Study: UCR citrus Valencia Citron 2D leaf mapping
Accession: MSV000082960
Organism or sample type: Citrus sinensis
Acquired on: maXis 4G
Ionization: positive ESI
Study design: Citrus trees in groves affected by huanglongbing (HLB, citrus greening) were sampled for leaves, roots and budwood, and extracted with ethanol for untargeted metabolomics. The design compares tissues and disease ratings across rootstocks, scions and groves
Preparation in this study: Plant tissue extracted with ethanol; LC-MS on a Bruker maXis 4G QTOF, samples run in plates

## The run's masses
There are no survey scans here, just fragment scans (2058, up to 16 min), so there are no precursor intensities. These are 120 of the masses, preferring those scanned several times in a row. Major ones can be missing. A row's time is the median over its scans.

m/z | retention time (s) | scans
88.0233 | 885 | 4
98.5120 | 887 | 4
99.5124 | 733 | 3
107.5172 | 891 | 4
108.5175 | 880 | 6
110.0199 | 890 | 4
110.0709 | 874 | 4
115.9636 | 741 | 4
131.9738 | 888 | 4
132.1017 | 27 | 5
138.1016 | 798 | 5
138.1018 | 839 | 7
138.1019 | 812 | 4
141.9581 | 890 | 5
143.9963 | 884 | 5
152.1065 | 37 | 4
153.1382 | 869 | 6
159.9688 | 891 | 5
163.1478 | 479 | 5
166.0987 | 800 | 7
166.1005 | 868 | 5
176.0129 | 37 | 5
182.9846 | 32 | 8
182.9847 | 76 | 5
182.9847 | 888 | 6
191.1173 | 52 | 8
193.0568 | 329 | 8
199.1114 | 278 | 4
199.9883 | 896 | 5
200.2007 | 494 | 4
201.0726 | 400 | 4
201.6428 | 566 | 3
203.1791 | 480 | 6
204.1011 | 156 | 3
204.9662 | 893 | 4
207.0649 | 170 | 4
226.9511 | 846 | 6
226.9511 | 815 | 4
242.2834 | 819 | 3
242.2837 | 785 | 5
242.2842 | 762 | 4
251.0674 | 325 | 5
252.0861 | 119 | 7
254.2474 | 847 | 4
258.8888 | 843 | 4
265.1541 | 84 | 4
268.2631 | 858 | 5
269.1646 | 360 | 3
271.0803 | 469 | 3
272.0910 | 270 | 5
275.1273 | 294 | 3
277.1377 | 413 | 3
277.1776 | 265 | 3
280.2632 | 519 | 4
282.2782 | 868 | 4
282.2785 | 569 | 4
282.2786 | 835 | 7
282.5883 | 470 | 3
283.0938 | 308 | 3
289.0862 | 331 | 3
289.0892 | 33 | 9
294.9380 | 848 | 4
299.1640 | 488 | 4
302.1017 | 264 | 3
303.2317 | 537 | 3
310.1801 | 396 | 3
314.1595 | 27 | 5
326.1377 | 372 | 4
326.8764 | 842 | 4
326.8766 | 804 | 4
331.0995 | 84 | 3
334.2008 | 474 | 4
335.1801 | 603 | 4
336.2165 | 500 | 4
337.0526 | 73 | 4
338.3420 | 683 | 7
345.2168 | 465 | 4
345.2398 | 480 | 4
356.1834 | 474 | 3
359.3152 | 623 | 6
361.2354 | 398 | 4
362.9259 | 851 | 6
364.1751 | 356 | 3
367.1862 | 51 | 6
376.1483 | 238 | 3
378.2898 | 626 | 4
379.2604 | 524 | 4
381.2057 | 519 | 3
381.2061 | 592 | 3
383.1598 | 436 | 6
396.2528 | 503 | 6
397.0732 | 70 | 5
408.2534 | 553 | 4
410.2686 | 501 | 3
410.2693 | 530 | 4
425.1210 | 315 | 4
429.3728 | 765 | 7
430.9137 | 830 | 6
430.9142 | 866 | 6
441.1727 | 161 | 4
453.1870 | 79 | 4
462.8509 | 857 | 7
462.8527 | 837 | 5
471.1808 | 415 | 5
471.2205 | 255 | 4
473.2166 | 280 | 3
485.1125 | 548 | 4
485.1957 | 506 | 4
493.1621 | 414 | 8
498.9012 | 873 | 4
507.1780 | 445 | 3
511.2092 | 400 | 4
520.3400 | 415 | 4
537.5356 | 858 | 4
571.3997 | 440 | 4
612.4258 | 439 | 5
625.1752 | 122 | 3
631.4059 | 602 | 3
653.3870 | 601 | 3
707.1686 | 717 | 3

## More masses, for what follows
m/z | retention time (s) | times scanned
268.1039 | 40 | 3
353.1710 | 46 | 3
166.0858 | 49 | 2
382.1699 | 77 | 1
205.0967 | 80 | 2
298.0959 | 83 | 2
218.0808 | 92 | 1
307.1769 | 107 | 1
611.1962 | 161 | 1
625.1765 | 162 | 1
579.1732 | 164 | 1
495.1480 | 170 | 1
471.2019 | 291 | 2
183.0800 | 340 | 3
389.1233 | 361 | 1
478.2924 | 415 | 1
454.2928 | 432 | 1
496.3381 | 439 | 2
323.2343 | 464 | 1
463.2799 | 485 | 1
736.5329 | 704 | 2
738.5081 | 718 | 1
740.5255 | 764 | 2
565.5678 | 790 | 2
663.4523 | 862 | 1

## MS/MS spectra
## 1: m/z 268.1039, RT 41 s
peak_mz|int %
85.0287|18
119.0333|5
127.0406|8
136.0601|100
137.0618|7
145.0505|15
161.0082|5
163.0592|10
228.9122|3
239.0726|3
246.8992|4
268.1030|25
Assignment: Tentatively Adenosine, Nc1ncnc2c1ncn2C1OC(CO)C(O)C1O or a related isomer (C10H13N5O4, [M+H]+). (p = 0.54).
Fragment ions:
85.0287 C4H5O2+
119.0333 C4H7O4+
136.0601 C4H10NO4+
145.0505 C7H5N4+
268.1030 C10H14N5O4+ precursor
Ranked candidates for C10H13N5O4 [M+H]+:
Adenosine, Nc1ncnc2c1ncn2C1OC(CO)C(O)C1O, p=50%
other, p=50%

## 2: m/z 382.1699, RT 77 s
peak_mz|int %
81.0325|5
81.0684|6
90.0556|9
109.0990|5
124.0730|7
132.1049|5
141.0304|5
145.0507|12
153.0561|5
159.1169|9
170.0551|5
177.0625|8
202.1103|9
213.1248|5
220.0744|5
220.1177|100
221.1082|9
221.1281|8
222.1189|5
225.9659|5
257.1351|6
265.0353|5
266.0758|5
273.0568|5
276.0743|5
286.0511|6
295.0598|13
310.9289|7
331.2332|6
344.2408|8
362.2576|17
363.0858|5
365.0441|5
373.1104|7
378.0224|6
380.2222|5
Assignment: Tentatively CC(C)(COC1OC(CO)C(O)C(O)C1O)C(O)C(=O)NCCC(=O)O or a related isomer (C15H27NO10, [M+H]+). (p = 0.52). Likely class: Fatty Acyls. A better scan would help confirm this.
Fragment ions:
81.0325 C5H5O+
90.0556 C3H8NO2+
159.1169 C12H15+
220.1177 C9H18NO5+
Ranked candidates for C15H27NO10 [M+H]+:
CC(C)(COC1OC(CO)C(O)C(O)C1O)C(O)C(=O)NCCC(=O)O, p=21%
other, p=79%

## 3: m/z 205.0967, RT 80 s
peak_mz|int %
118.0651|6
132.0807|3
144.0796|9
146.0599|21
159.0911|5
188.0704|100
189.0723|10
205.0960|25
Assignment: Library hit: Tryptophan; C11H12N2O2; [M+H]+; NC(Cc1c[nH]c2ccccc12)C(=O)O. Could also be O=C(O)CNCc1c[nH]c2ccccc12.
Fragment ions:
118.0651 C8H8N+ (C3H5NO2 lost)
132.0807 C9H10N+ (C2H3NO2 lost)
144.0796 C10H10N+ (CH3NO2 lost)
146.0599 C9H8NO+ (C2H5NO lost)
159.0911 C10H11N2+ (CH2O2 lost)
188.0704 C11H10NO2+ (NH3 lost)
205.0960 C11H13N2O2+ precursor

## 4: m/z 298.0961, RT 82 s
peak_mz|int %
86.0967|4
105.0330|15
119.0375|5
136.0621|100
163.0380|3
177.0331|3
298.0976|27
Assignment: [M+H]+ of C11H15N5O3S, probably 5'-methylthioadenosine, CSCC1OC(n2cnc3c(N)ncnc32)C(O)C1O. (p = 0.75).
Fragment ions:
105.0330 C7H5O+
136.0621 C5H6N5+ protonated adenine
298.0976 C11H16N5O3S+ precursor
Ranked candidates for C11H15N5O3S [M+H]+:
5'-methylthioadenosine, CSCC1OC(n2cnc3c(N)ncnc32)C(O)C1O, p=75%
other, p=25%

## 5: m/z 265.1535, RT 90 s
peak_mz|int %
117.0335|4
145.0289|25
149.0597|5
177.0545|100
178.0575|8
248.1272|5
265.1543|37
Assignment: C14H20N2O3, seen as [M+H]+. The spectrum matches Feruloylputrescine, COc1cc(C=CC(=O)NCCCCN)ccc1O (MSI level 2). Belongs to Cinnamic acids and derivatives.
Fragment ions:
117.0335 C8H5O+
145.0289 C9H5O2+
149.0597 C9H9O2+ from *C=Cc1ccc(O)c(OC)c1
177.0545 C10H9O3+ feruloyl acylium
248.1272 C14H18NO3+ (NH3 lost)
265.1543 C14H21N2O3+ precursor

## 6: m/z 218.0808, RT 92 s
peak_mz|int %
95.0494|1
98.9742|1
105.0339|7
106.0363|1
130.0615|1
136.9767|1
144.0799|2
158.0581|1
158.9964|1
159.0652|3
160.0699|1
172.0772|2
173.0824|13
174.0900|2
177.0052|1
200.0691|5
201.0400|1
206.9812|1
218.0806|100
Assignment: Tentatively 2-(1-methyl-4-oxoquinolin-2-yl)acetic acid, Cn1c(CC(=O)O)cc(=O)c2ccccc21 (C12H11NO3, [M+H]+). A better scan would help confirm this. (p = 0.54).
Fragment ions:
95.0494 C6H7O+
105.0339 C7H5O+
144.0799 C10H10N+ (C2H2O3 lost)
173.0824 C11H11NO+•
200.0691 C12H10NO2+ (H2O lost)
218.0806 C12H12NO3+ precursor
Ranked candidates for C12H11NO3 [M+H]+:
2-(1-methyl-4-oxoquinolin-2-yl)acetic acid, Cn1c(CC(=O)O)cc(=O)c2ccccc21, p=54%
2-(1-methyl-2-oxoquinolin-4-yl)acetic acid, Cn1c(=O)cc(CC(=O)O)c2ccccc21, p=5%
other, p=41%

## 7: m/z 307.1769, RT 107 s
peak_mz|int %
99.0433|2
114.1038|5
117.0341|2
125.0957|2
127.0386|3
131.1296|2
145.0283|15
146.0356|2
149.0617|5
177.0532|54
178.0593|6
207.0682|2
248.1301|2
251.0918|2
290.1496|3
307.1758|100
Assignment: C15H22N4O3, [M+H]+: Feruloyl agmatine or an isomer (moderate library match). c1(O)ccc(C=CC(=O)NCCCCN=C(N)N)cc1OC. Compound class: Phenylpropanoids and polyketides > Cinnamic acids and derivatives.
Fragment ions:
117.0341 C8H5O+
131.1296 C5H15N4+
145.0283 C9H5O2+
177.0532 C8H7N3O2+•
290.1496 C15H20N3O3+ (NH3 lost)
307.1758 C15H23N4O3+ precursor

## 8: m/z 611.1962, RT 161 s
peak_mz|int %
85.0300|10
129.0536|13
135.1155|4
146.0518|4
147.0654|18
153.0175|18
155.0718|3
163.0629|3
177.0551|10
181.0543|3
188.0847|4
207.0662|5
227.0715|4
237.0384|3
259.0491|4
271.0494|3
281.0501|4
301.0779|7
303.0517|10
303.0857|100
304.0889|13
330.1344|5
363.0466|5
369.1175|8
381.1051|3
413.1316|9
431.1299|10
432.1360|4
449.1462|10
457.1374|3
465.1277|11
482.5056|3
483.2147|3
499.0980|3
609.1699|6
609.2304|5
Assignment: Tentatively Hesperidin, COc1ccc(C2CC(=O)c3c(O)cc(OC4OC(COC5OC(C)C(O)C(O)C5O)C(O)C(O)C4O)cc3O2)cc1O or a related isomer (C28H34O15, [M+H]+). (p = 0.69). Likely class: Flavonoids.
Fragment ions:
129.0536 C6H9O3+
147.0654 C6H11O4+
153.0175 C7H5O4+
177.0551 C10H9O3+
281.0501 C9H13O10+
303.0857 C16H15O6+
369.1175 C17H21O9+
Ranked candidates for C28H34O15 [M+H]+:
Hesperidin, COc1ccc(C2CC(=O)c3c(O)cc(OC4OC(COC5OC(C)C(O)C(O)C5O)C(O)C(O)C4O)cc3O2)cc1O, p=21%
COc1cc(O)cc(C2CC(=O)c3c(O)cc(OC4OC(CO)C(O)C(O)C4OC4OC(C)C(O)C(O)C4O)cc3O2)c1, p=5%
Neohesperidin, COc1ccc(C2CC(=O)c3c(O)cc(OC4OC(CO)C(O)C(O)C4OC4OC(C)C(O)C(O)C4O)cc3O2)cc1O, p=5%
COc1ccc(C2CC(=O)c3c(O)cc(O)cc3O2)cc1OC1OC(COC2OC(C)C(O)C(O)C2O)C(O)C(O)C1O, p=4%
COc1ccc(C2CC(=O)c3c(O)cc(OC4OC(C)C(O)C(O)C4OC4OC(CO)C(O)C(O)C4O)cc3O2)cc1O, p=4%
other, p=61%

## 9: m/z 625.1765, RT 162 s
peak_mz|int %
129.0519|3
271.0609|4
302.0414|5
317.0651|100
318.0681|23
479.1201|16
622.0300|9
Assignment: Putatively isorhamnetin-3-O-rutinoside (C28H32O16, [M+H]+): c1(-c2oc3cc(O)cc(O)c3c(=O)c2OC2OC(COC3OC(C)C(O)C(O)C3O)C(O)C(O)C2O)ccc(O)c(OC)c1 Alternative with the same formula: Isorhamnetin 3-O-neohesperidoside (COc1cc(-c2oc3cc(O)cc(O)c3c(=O)c2OC2OC(CO)C(O)C(O)C2OC2OC(C)C(O)C(O)C2O)ccc1O). (Phenylpropanoids and polyketides / Flavonoids).
Fragment ions:
317.0651 C16H13O7+
479.1201 C22H23O12+

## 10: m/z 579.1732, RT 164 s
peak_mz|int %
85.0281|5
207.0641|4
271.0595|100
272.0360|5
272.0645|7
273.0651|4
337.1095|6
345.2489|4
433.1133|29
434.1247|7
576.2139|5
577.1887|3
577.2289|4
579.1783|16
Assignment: Tentatively Vitexin-2''-O-rhamnoside, CC1OC(OC2C(c3c(O)cc(O)c4c(=O)cc(-c5ccc(O)cc5)oc34)OC(CO)C(O)C2O)C(O)C(O)C1O or a related isomer (C27H30O14, [M+H]+). A better scan would help confirm this. (p = 0.66).
Fragment ions:
85.0281 C4H5O2+
271.0595 C15H11O5+
433.1133 C21H21O10+
Ranked candidates for C27H30O14 [M+H]+:
Vitexin-2''-O-rhamnoside, CC1OC(OC2C(c3c(O)cc(O)c4c(=O)cc(-c5ccc(O)cc5)oc34)OC(CO)C(O)C2O)C(O)C(O)C1O, p=28%
CC1OC(Oc2ccccc2-c2cc(=O)c3c(O)cc(O)c(C4OC(CO)C(O)C(O)C4O)c3o2)C(O)C(O)C1O, p=8%
other, p=64%

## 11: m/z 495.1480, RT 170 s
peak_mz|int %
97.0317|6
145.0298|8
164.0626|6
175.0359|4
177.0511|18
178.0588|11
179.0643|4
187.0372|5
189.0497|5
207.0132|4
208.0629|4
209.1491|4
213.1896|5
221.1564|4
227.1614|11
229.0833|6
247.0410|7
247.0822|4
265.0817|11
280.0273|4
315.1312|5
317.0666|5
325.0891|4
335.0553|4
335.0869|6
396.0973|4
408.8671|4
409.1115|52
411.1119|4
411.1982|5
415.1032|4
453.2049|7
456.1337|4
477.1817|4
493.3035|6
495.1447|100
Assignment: Tentatively COc1cc(C=CC(=O)OCC2OC(OC(C)(C)C(=O)O)C(O)C(O)C2O)cc(OC)c1O or a related isomer (C21H28O12, [M+Na]+). (p = 0.54). Likely class: Cinnamic acids and derivatives. A better scan would help confirm this.
Fragment ions:
164.0626 C13H8+•
175.0359 C8H8NaO3+
177.0511 C8H10NaO3+
187.0372 C9H8NaO3+
207.0132 C6H7O8+
229.0833 C12H14NaO3+
247.0410 C7H12NaO8+
247.0822 C10H15O7+
265.0817 C15H14NaO3+
325.0891 C13H18NaO8+
495.1447 C21H28NaO12+ precursor

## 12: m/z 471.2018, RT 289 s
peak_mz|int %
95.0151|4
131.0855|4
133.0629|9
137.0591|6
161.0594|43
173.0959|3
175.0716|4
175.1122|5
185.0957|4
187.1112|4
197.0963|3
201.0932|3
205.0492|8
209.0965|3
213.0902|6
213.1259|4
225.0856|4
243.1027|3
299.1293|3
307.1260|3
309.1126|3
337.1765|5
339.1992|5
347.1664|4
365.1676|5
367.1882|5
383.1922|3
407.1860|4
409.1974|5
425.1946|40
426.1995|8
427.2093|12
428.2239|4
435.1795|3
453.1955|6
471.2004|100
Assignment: [M+H]+ of C26H30O8: Limonin, CC1(C)OC2CC(=O)OCC23C1CC(=O)C1(C)C3CCC2(C)C(c3ccoc3)OC(=O)C3OC321, or an isomer much like it. (p = 0.95).
Fragment ions:
131.0855 C10H11+
137.0591 C8H9O2+
161.0594 C10H9O2+
173.0959 C12H13O+
175.1122 C12H15O+
185.0957 C13H13O+
187.1112 C13H15O+
197.0963 C14H13O+
205.0492 C11H9O4+
209.0965 C15H13O+
213.0902 C14H13O2+
213.1259 C15H17O+
309.1126 C19H17O4+
367.1882 C23H27O4+
407.1860 C25H27O5+ (CH2O2 + H2O lost)
425.1946 C25H29O6+ (CH2O2 lost)
427.2093 C25H31O6+ (CO2 lost)
435.1795 C26H27O6+ (2 H2O lost)
471.2004 C26H31O8+ precursor
Ranked candidates for C26H30O8 [M+H]+:
Limonin, CC1(C)OC2CC(=O)OCC23C1CC(=O)C1(C)C3CCC2(C)C(c3ccoc3)OC(=O)C3OC321, p=48%
other, p=52%

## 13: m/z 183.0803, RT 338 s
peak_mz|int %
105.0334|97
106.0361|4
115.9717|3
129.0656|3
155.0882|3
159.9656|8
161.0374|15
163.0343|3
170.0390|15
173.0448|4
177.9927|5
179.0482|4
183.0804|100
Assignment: [M+H]+ of C13H10O, probably Benzophenone, O=C(c1ccccc1)c1ccccc1. (p = 0.77). Likely class: Benzene and substituted derivatives.
Fragment ions:
105.0334 C7H5O+ benzoyl
183.0804 C13H11O+ precursor
Ranked candidates for C13H10O [M+H]+:
Benzophenone, O=C(c1ccccc1)c1ccccc1, p=77%
1-phenylhepta-3,5-diyn-1-one, CC#CC#CCC(=O)c1ccccc1, p=4%
C=C1C=CC=C1C(=O)c1ccccc1 (in silico), p=3%
other, p=16%

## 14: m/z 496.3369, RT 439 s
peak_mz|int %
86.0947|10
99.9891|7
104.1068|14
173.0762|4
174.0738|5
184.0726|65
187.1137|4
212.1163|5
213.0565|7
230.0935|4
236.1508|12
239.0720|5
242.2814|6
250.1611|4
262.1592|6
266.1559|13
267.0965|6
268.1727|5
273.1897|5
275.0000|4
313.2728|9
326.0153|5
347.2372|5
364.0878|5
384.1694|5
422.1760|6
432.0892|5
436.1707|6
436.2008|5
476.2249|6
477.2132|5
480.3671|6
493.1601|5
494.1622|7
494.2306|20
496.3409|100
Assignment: Level 3: LPC 16:0 | C24H50NO7P | [M+H]+.
Fragment ions:
104.1068 C5H14NO+
184.0726 C5H15NO4P+
230.0935 C10H17NO3P+
313.2728 C19H37O3+
496.3409 C24H51NO7P+ precursor

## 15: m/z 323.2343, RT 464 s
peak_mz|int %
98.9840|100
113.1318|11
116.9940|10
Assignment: Tentatively Bis(2-ethylhexyl) phosphate, CCCCC(CC)COP(=O)(O)OCC(CC)CCCC (C16H35O4P, [M+H]+). (p = 0.62). Likely class: Organic phosphoric acids and derivatives.
Fragment ions:
98.9840 H4O4P+
113.1318 C8H17+
Ranked candidates for C16H35O4P [M+H]+:
Bis(2-ethylhexyl) phosphate, CCCCC(CC)COP(=O)(O)OCC(CC)CCCC, p=62%
other, p=38%

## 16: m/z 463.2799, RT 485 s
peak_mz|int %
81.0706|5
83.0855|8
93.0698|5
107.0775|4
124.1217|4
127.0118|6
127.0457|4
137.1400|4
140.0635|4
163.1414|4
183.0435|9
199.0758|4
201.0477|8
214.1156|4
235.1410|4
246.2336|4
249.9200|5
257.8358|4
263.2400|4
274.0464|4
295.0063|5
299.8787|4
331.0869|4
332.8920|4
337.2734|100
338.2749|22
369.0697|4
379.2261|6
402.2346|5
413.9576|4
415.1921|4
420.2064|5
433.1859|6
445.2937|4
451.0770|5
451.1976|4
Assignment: [M+H]+ of C23H43O7P; probably CCCCCC=CCC=CCCCCCCCC(=O)OCC(O)COP(=O)(O)OCC or a near isomer. (p = 0.71).
Fragment ions:
81.0706 C6H9+
83.0855 C6H11+
93.0698 C7H9+
183.0435 C12H7O2+
337.2734 C21H37O3+

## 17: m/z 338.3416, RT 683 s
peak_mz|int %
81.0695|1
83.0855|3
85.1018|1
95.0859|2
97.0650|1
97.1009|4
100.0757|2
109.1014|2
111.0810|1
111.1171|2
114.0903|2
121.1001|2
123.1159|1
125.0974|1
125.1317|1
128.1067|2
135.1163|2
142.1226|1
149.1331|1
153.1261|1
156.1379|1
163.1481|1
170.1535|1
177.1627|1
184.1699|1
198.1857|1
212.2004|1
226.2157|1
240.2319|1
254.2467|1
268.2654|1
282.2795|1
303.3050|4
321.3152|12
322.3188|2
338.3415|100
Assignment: Lipid FA 22:1 amide (C22H43NO, [M+H]+), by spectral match.
Fragment ions:
81.0695 C6H9+
83.0855 C6H11+
85.1018 C6H13+
95.0859 C7H11+
97.0650 C6H9O+
97.1009 C7H13+
100.0757 C5H10NO+
109.1014 C8H13+
111.0810 C7H11O+
111.1171 C8H15+
114.0903 C6H12NO+
121.1001 C9H13+
123.1159 C9H15+
125.1317 C9H17+
128.1067 C7H14NO+
135.1163 C10H15+
142.1226 C8H16NO+
149.1331 C11H17+
156.1379 C9H18NO+
163.1481 C12H19+
170.1535 C10H20NO+
177.1627 C13H21+
184.1699 C11H22NO+
198.1857 C12H24NO+
212.2004 C13H26NO+
226.2157 C14H28NO+
240.2319 C15H30NO+ (C7H14 lost)
254.2467 C16H32NO+ (C6H12 lost)
282.2795 C18H36NO+ (C4H8 lost)
303.3050 C22H39+ (H2O + NH3 lost)
321.3152 C22H41O+ (NH3 lost)
338.3415 C22H44NO+ precursor

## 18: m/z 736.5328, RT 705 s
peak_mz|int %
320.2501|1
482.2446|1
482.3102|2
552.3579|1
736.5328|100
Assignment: A weak lead: HexCer 34:2;O3, C40H75NO9, [M+Na]+. Another ion of the same compound would help confirm this. (p = 0.57).
Fragment ions:
320.2501 C24H32+•
736.5328 C40H75NNaO9+ precursor

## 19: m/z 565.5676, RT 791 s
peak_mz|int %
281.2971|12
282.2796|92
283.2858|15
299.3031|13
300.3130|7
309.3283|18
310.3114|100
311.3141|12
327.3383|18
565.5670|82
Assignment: [M+H]+ of C36H72N2O2; probably N-[2-(hexadecanoylamino)ethyl]octadecanamide, CCCCCCCCCCCCCCCCCC(=O)NCCNC(=O)CCCCCCCCCCCCCCC or a near isomer. (p = 0.74). Likely class: Fatty Acyls. A better scan would help confirm this.
Fragment ions:
282.2796 C18H36NO+
310.3114 C20H40NO+
565.5670 C36H73N2O2+ precursor

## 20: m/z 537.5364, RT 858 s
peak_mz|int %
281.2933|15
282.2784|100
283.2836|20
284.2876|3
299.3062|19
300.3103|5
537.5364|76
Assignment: Tentatively N-[2-(hexadecanoylamino)ethyl]hexadecanamide, CCCCCCCCCCCCCCCC(=O)NCCNC(=O)CCCCCCCCCCCCCCC or a related isomer (C34H68N2O2, [M+H]+). (p = 0.68). Likely class: Fatty Acyls.
Fragment ions:
281.2933 C18H37N2+
282.2784 C18H36NO+
299.3062 C18H39N2O+
537.5364 C34H69N2O2+ precursor

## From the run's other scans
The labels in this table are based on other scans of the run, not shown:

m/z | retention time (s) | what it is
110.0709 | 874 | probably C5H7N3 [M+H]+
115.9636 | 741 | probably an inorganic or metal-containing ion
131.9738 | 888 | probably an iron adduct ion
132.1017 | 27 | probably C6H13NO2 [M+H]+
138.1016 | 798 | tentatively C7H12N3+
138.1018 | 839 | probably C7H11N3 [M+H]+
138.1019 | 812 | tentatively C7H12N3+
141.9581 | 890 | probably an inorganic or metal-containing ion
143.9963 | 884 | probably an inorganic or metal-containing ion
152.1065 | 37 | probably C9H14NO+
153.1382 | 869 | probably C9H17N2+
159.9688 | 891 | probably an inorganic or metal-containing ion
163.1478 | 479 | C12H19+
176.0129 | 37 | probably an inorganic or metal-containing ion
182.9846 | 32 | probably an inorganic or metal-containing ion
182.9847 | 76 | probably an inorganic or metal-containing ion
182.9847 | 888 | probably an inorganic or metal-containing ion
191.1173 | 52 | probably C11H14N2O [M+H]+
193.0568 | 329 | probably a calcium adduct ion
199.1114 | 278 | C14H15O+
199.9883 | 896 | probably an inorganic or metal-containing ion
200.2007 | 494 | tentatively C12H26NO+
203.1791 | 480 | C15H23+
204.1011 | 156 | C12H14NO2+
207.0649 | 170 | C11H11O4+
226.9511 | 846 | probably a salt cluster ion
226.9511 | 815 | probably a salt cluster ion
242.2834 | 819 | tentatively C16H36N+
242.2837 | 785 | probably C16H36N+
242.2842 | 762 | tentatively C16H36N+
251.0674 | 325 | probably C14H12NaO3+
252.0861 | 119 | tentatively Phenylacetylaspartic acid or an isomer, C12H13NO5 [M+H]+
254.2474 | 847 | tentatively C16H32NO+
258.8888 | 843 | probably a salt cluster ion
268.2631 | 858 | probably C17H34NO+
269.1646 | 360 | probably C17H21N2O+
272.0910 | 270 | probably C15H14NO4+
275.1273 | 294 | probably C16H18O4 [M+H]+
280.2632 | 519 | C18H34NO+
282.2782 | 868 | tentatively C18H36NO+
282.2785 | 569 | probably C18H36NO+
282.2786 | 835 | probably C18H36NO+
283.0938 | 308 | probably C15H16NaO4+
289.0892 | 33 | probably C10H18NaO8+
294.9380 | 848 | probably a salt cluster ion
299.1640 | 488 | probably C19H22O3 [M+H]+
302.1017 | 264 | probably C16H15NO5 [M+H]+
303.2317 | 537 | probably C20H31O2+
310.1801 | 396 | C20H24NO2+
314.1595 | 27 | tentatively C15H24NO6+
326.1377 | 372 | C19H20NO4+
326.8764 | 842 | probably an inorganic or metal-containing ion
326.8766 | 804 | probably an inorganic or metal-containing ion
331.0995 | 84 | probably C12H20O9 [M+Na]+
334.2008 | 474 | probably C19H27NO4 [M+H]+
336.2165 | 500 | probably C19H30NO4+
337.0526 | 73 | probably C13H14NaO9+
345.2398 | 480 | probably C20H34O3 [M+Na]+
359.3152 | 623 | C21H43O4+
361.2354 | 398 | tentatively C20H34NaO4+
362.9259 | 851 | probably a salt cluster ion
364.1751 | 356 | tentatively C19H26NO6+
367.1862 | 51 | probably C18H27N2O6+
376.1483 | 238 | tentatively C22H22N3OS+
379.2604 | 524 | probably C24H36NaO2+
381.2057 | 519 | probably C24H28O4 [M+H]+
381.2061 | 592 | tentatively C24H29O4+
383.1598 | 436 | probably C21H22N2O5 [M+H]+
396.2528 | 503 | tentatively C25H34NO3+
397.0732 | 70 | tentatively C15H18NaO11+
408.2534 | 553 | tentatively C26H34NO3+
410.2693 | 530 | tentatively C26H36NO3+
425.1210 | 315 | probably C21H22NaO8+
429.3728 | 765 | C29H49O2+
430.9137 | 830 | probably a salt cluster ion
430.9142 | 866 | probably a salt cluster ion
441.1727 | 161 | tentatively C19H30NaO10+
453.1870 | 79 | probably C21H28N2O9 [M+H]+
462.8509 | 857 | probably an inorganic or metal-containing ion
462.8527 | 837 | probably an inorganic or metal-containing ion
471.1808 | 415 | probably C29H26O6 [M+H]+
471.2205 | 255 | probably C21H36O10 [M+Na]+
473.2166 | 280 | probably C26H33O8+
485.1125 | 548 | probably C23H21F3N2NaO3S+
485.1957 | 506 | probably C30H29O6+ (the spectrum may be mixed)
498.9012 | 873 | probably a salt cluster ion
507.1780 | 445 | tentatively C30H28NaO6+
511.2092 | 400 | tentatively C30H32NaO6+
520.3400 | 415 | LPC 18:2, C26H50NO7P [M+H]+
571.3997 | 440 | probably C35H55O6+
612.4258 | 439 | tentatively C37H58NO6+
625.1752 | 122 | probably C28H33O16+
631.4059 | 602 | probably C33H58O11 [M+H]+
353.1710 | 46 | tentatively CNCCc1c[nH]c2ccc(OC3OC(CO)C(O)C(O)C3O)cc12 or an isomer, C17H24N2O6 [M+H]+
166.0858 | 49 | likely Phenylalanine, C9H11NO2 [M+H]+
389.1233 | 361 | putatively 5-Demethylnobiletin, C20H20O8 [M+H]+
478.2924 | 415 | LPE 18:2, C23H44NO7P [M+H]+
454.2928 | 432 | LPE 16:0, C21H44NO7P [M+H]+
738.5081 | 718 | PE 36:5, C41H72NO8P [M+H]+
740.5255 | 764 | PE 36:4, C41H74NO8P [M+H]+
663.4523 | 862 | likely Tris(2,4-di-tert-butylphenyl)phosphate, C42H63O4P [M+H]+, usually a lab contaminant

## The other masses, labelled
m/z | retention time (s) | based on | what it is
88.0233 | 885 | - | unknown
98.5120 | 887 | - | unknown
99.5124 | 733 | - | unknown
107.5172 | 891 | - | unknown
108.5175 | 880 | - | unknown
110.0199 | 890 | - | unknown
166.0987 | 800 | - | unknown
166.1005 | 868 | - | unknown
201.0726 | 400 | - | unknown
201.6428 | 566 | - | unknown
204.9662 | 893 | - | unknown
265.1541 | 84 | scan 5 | putatively Feruloylputrescine, C14H20N2O3 [M+H]+
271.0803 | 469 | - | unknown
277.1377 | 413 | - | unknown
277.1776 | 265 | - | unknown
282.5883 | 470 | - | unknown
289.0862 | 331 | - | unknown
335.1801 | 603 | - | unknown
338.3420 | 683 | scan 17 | putatively FA 22:1 amide, C22H43NO [M+H]+, usually a lab contaminant
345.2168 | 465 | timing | probably [M+Na]+ of the molecule that gives 323.2343 (tentatively Bis(2-ethylhexyl) phosphate), usually a lab contaminant
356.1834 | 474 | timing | probably [M+Na]+ of the molecule that gives 334.2008 (C19H27NO4)
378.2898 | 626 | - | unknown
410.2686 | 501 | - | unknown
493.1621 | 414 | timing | probably [M+Na]+ of the molecule that gives 471.1808 (C29H26O6)
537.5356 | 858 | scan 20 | tentatively N-[2-(hexadecanoylamino)ethyl]hexadecanamide or an isomer, C34H68N2O2 [M+H]+, usually a lab contaminant
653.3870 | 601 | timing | probably [M+Na]+ of the molecule that gives 631.4059 (C33H58O11)
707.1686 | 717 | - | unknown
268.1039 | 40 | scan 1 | tentatively Adenosine or an isomer, C10H13N5O4 [M+H]+
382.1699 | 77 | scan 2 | tentatively CC(C)(COC1OC(CO)C(O)C(O)C1O)C(O)C(=O)NCCC(=O)O or an isomer, C15H27NO10 [M+H]+
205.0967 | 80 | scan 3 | putatively Tryptophan or an isomer, C11H12N2O2 [M+H]+
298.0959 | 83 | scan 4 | likely 5'-methylthioadenosine, C11H15N5O3S [M+H]+
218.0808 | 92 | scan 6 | tentatively 2-(1-methyl-4-oxoquinolin-2-yl)acetic acid, C12H11NO3 [M+H]+
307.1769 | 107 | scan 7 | tentatively Feruloyl agmatine or an isomer, C15H22N4O3 [M+H]+
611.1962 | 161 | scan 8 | tentatively Hesperidin or an isomer, C28H34O15 [M+H]+
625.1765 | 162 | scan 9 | putatively isorhamnetin-3-O-rutinoside or an isomer, C28H32O16 [M+H]+
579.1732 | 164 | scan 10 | tentatively Vitexin-2''-O-rhamnoside or an isomer, C27H30O14 [M+H]+
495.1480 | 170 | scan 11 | tentatively COc1cc(C=CC(=O)OCC2OC(OC(C)(C)C(=O)O)C(O)C(O)C2O)cc(OC)c1O or an isomer, C21H28O12 [M+Na]+
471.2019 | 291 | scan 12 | Limonin or an isomer, C26H30O8 [M+H]+
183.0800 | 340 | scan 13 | likely Benzophenone, C13H10O [M+H]+, usually a lab contaminant
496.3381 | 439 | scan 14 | LPC 16:0, C24H50NO7P [M+H]+
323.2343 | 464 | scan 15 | tentatively Bis(2-ethylhexyl) phosphate, C16H35O4P [M+H]+, usually a lab contaminant
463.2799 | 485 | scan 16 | likely CCCCCC=CCC=CCCCCCCCC(=O)OCC(O)COP(=O)(O)OCC or an isomer, C23H43O7P [M+H]+
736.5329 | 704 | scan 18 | tentatively HexCer 34:2;O3, C40H75NO9 [M+Na]+
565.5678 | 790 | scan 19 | likely N-[2-(hexadecanoylamino)ethyl]octadecanamide or an isomer, C36H72N2O2 [M+H]+, usually a lab contaminant

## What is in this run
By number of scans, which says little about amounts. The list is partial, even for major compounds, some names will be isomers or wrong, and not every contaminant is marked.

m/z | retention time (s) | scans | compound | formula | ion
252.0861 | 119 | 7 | tentatively Phenylacetylaspartic acid or an isomer | C12H13NO5 | [M+H]+
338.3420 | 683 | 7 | putatively FA 22:1 amide, usually a lab contaminant | C22H43NO | [M+H]+
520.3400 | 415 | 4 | LPC 18:2 | C26H50NO7P | [M+H]+
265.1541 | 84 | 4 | putatively Feruloylputrescine | C14H20N2O3 | [M+H]+
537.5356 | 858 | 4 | tentatively N-[2-(hexadecanoylamino)ethyl]hexadecanamide or an isomer, usually a lab contaminant | C34H68N2O2 | [M+H]+
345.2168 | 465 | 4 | tentatively Bis(2-ethylhexyl) phosphate, usually a lab contaminant | C16H35O4P | probably [M+Na]+
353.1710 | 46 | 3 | tentatively CNCCc1c[nH]c2ccc(OC3OC(CO)C(O)C(O)C3O)cc12 or an isomer | C17H24N2O6 | [M+H]+
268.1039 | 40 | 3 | tentatively Adenosine or an isomer | C10H13N5O4 | [M+H]+
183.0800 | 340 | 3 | likely Benzophenone, usually a lab contaminant | C13H10O | [M+H]+
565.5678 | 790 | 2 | likely N-[2-(hexadecanoylamino)ethyl]octadecanamide or an isomer, usually a lab contaminant | C36H72N2O2 | [M+H]+
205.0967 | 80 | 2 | putatively Tryptophan or an isomer | C11H12N2O2 | [M+H]+
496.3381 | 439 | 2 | LPC 16:0 | C24H50NO7P | [M+H]+
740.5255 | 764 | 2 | PE 36:4 | C41H74NO8P | [M+H]+
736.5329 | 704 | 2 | tentatively HexCer 34:2;O3 | C40H75NO9 | [M+Na]+
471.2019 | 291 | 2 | Limonin or an isomer | C26H30O8 | [M+H]+
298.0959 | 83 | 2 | likely 5'-methylthioadenosine | C11H15N5O3S | [M+H]+
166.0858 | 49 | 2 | likely Phenylalanine | C9H11NO2 | [M+H]+
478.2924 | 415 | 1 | LPE 18:2 | C23H44NO7P | [M+H]+
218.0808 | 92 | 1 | tentatively 2-(1-methyl-4-oxoquinolin-2-yl)acetic acid | C12H11NO3 | [M+H]+
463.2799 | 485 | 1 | likely CCCCCC=CCC=CCCCCCCCC(=O)OCC(O)COP(=O)(O)OCC or an isomer | C23H43O7P | [M+H]+
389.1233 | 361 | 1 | putatively 5-Demethylnobiletin | C20H20O8 | [M+H]+
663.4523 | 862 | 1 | likely Tris(2,4-di-tert-butylphenyl)phosphate, usually a lab contaminant | C42H63O4P | [M+H]+
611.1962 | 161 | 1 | tentatively Hesperidin or an isomer | C28H34O15 | [M+H]+
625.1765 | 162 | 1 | putatively isorhamnetin-3-O-rutinoside or an isomer | C28H32O16 | [M+H]+
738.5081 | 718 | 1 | PE 36:5 | C41H72NO8P | [M+H]+
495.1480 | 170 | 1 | tentatively COc1cc(C=CC(=O)OCC2OC(OC(C)(C)C(=O)O)C(O)C(O)C2O)cc(OC)c1O or an isomer | C21H28O12 | [M+Na]+
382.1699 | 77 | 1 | tentatively CC(C)(COC1OC(CO)C(O)C(O)C1O)C(O)C(=O)NCCC(=O)O or an isomer | C15H27NO10 | [M+H]+
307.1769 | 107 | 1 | tentatively Feruloyl agmatine or an isomer | C15H22N4O3 | [M+H]+
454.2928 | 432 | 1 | LPE 16:0 | C21H44NO7P | [M+H]+
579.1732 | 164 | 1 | tentatively Vitexin-2''-O-rhamnoside or an isomer | C27H30O14 | [M+H]+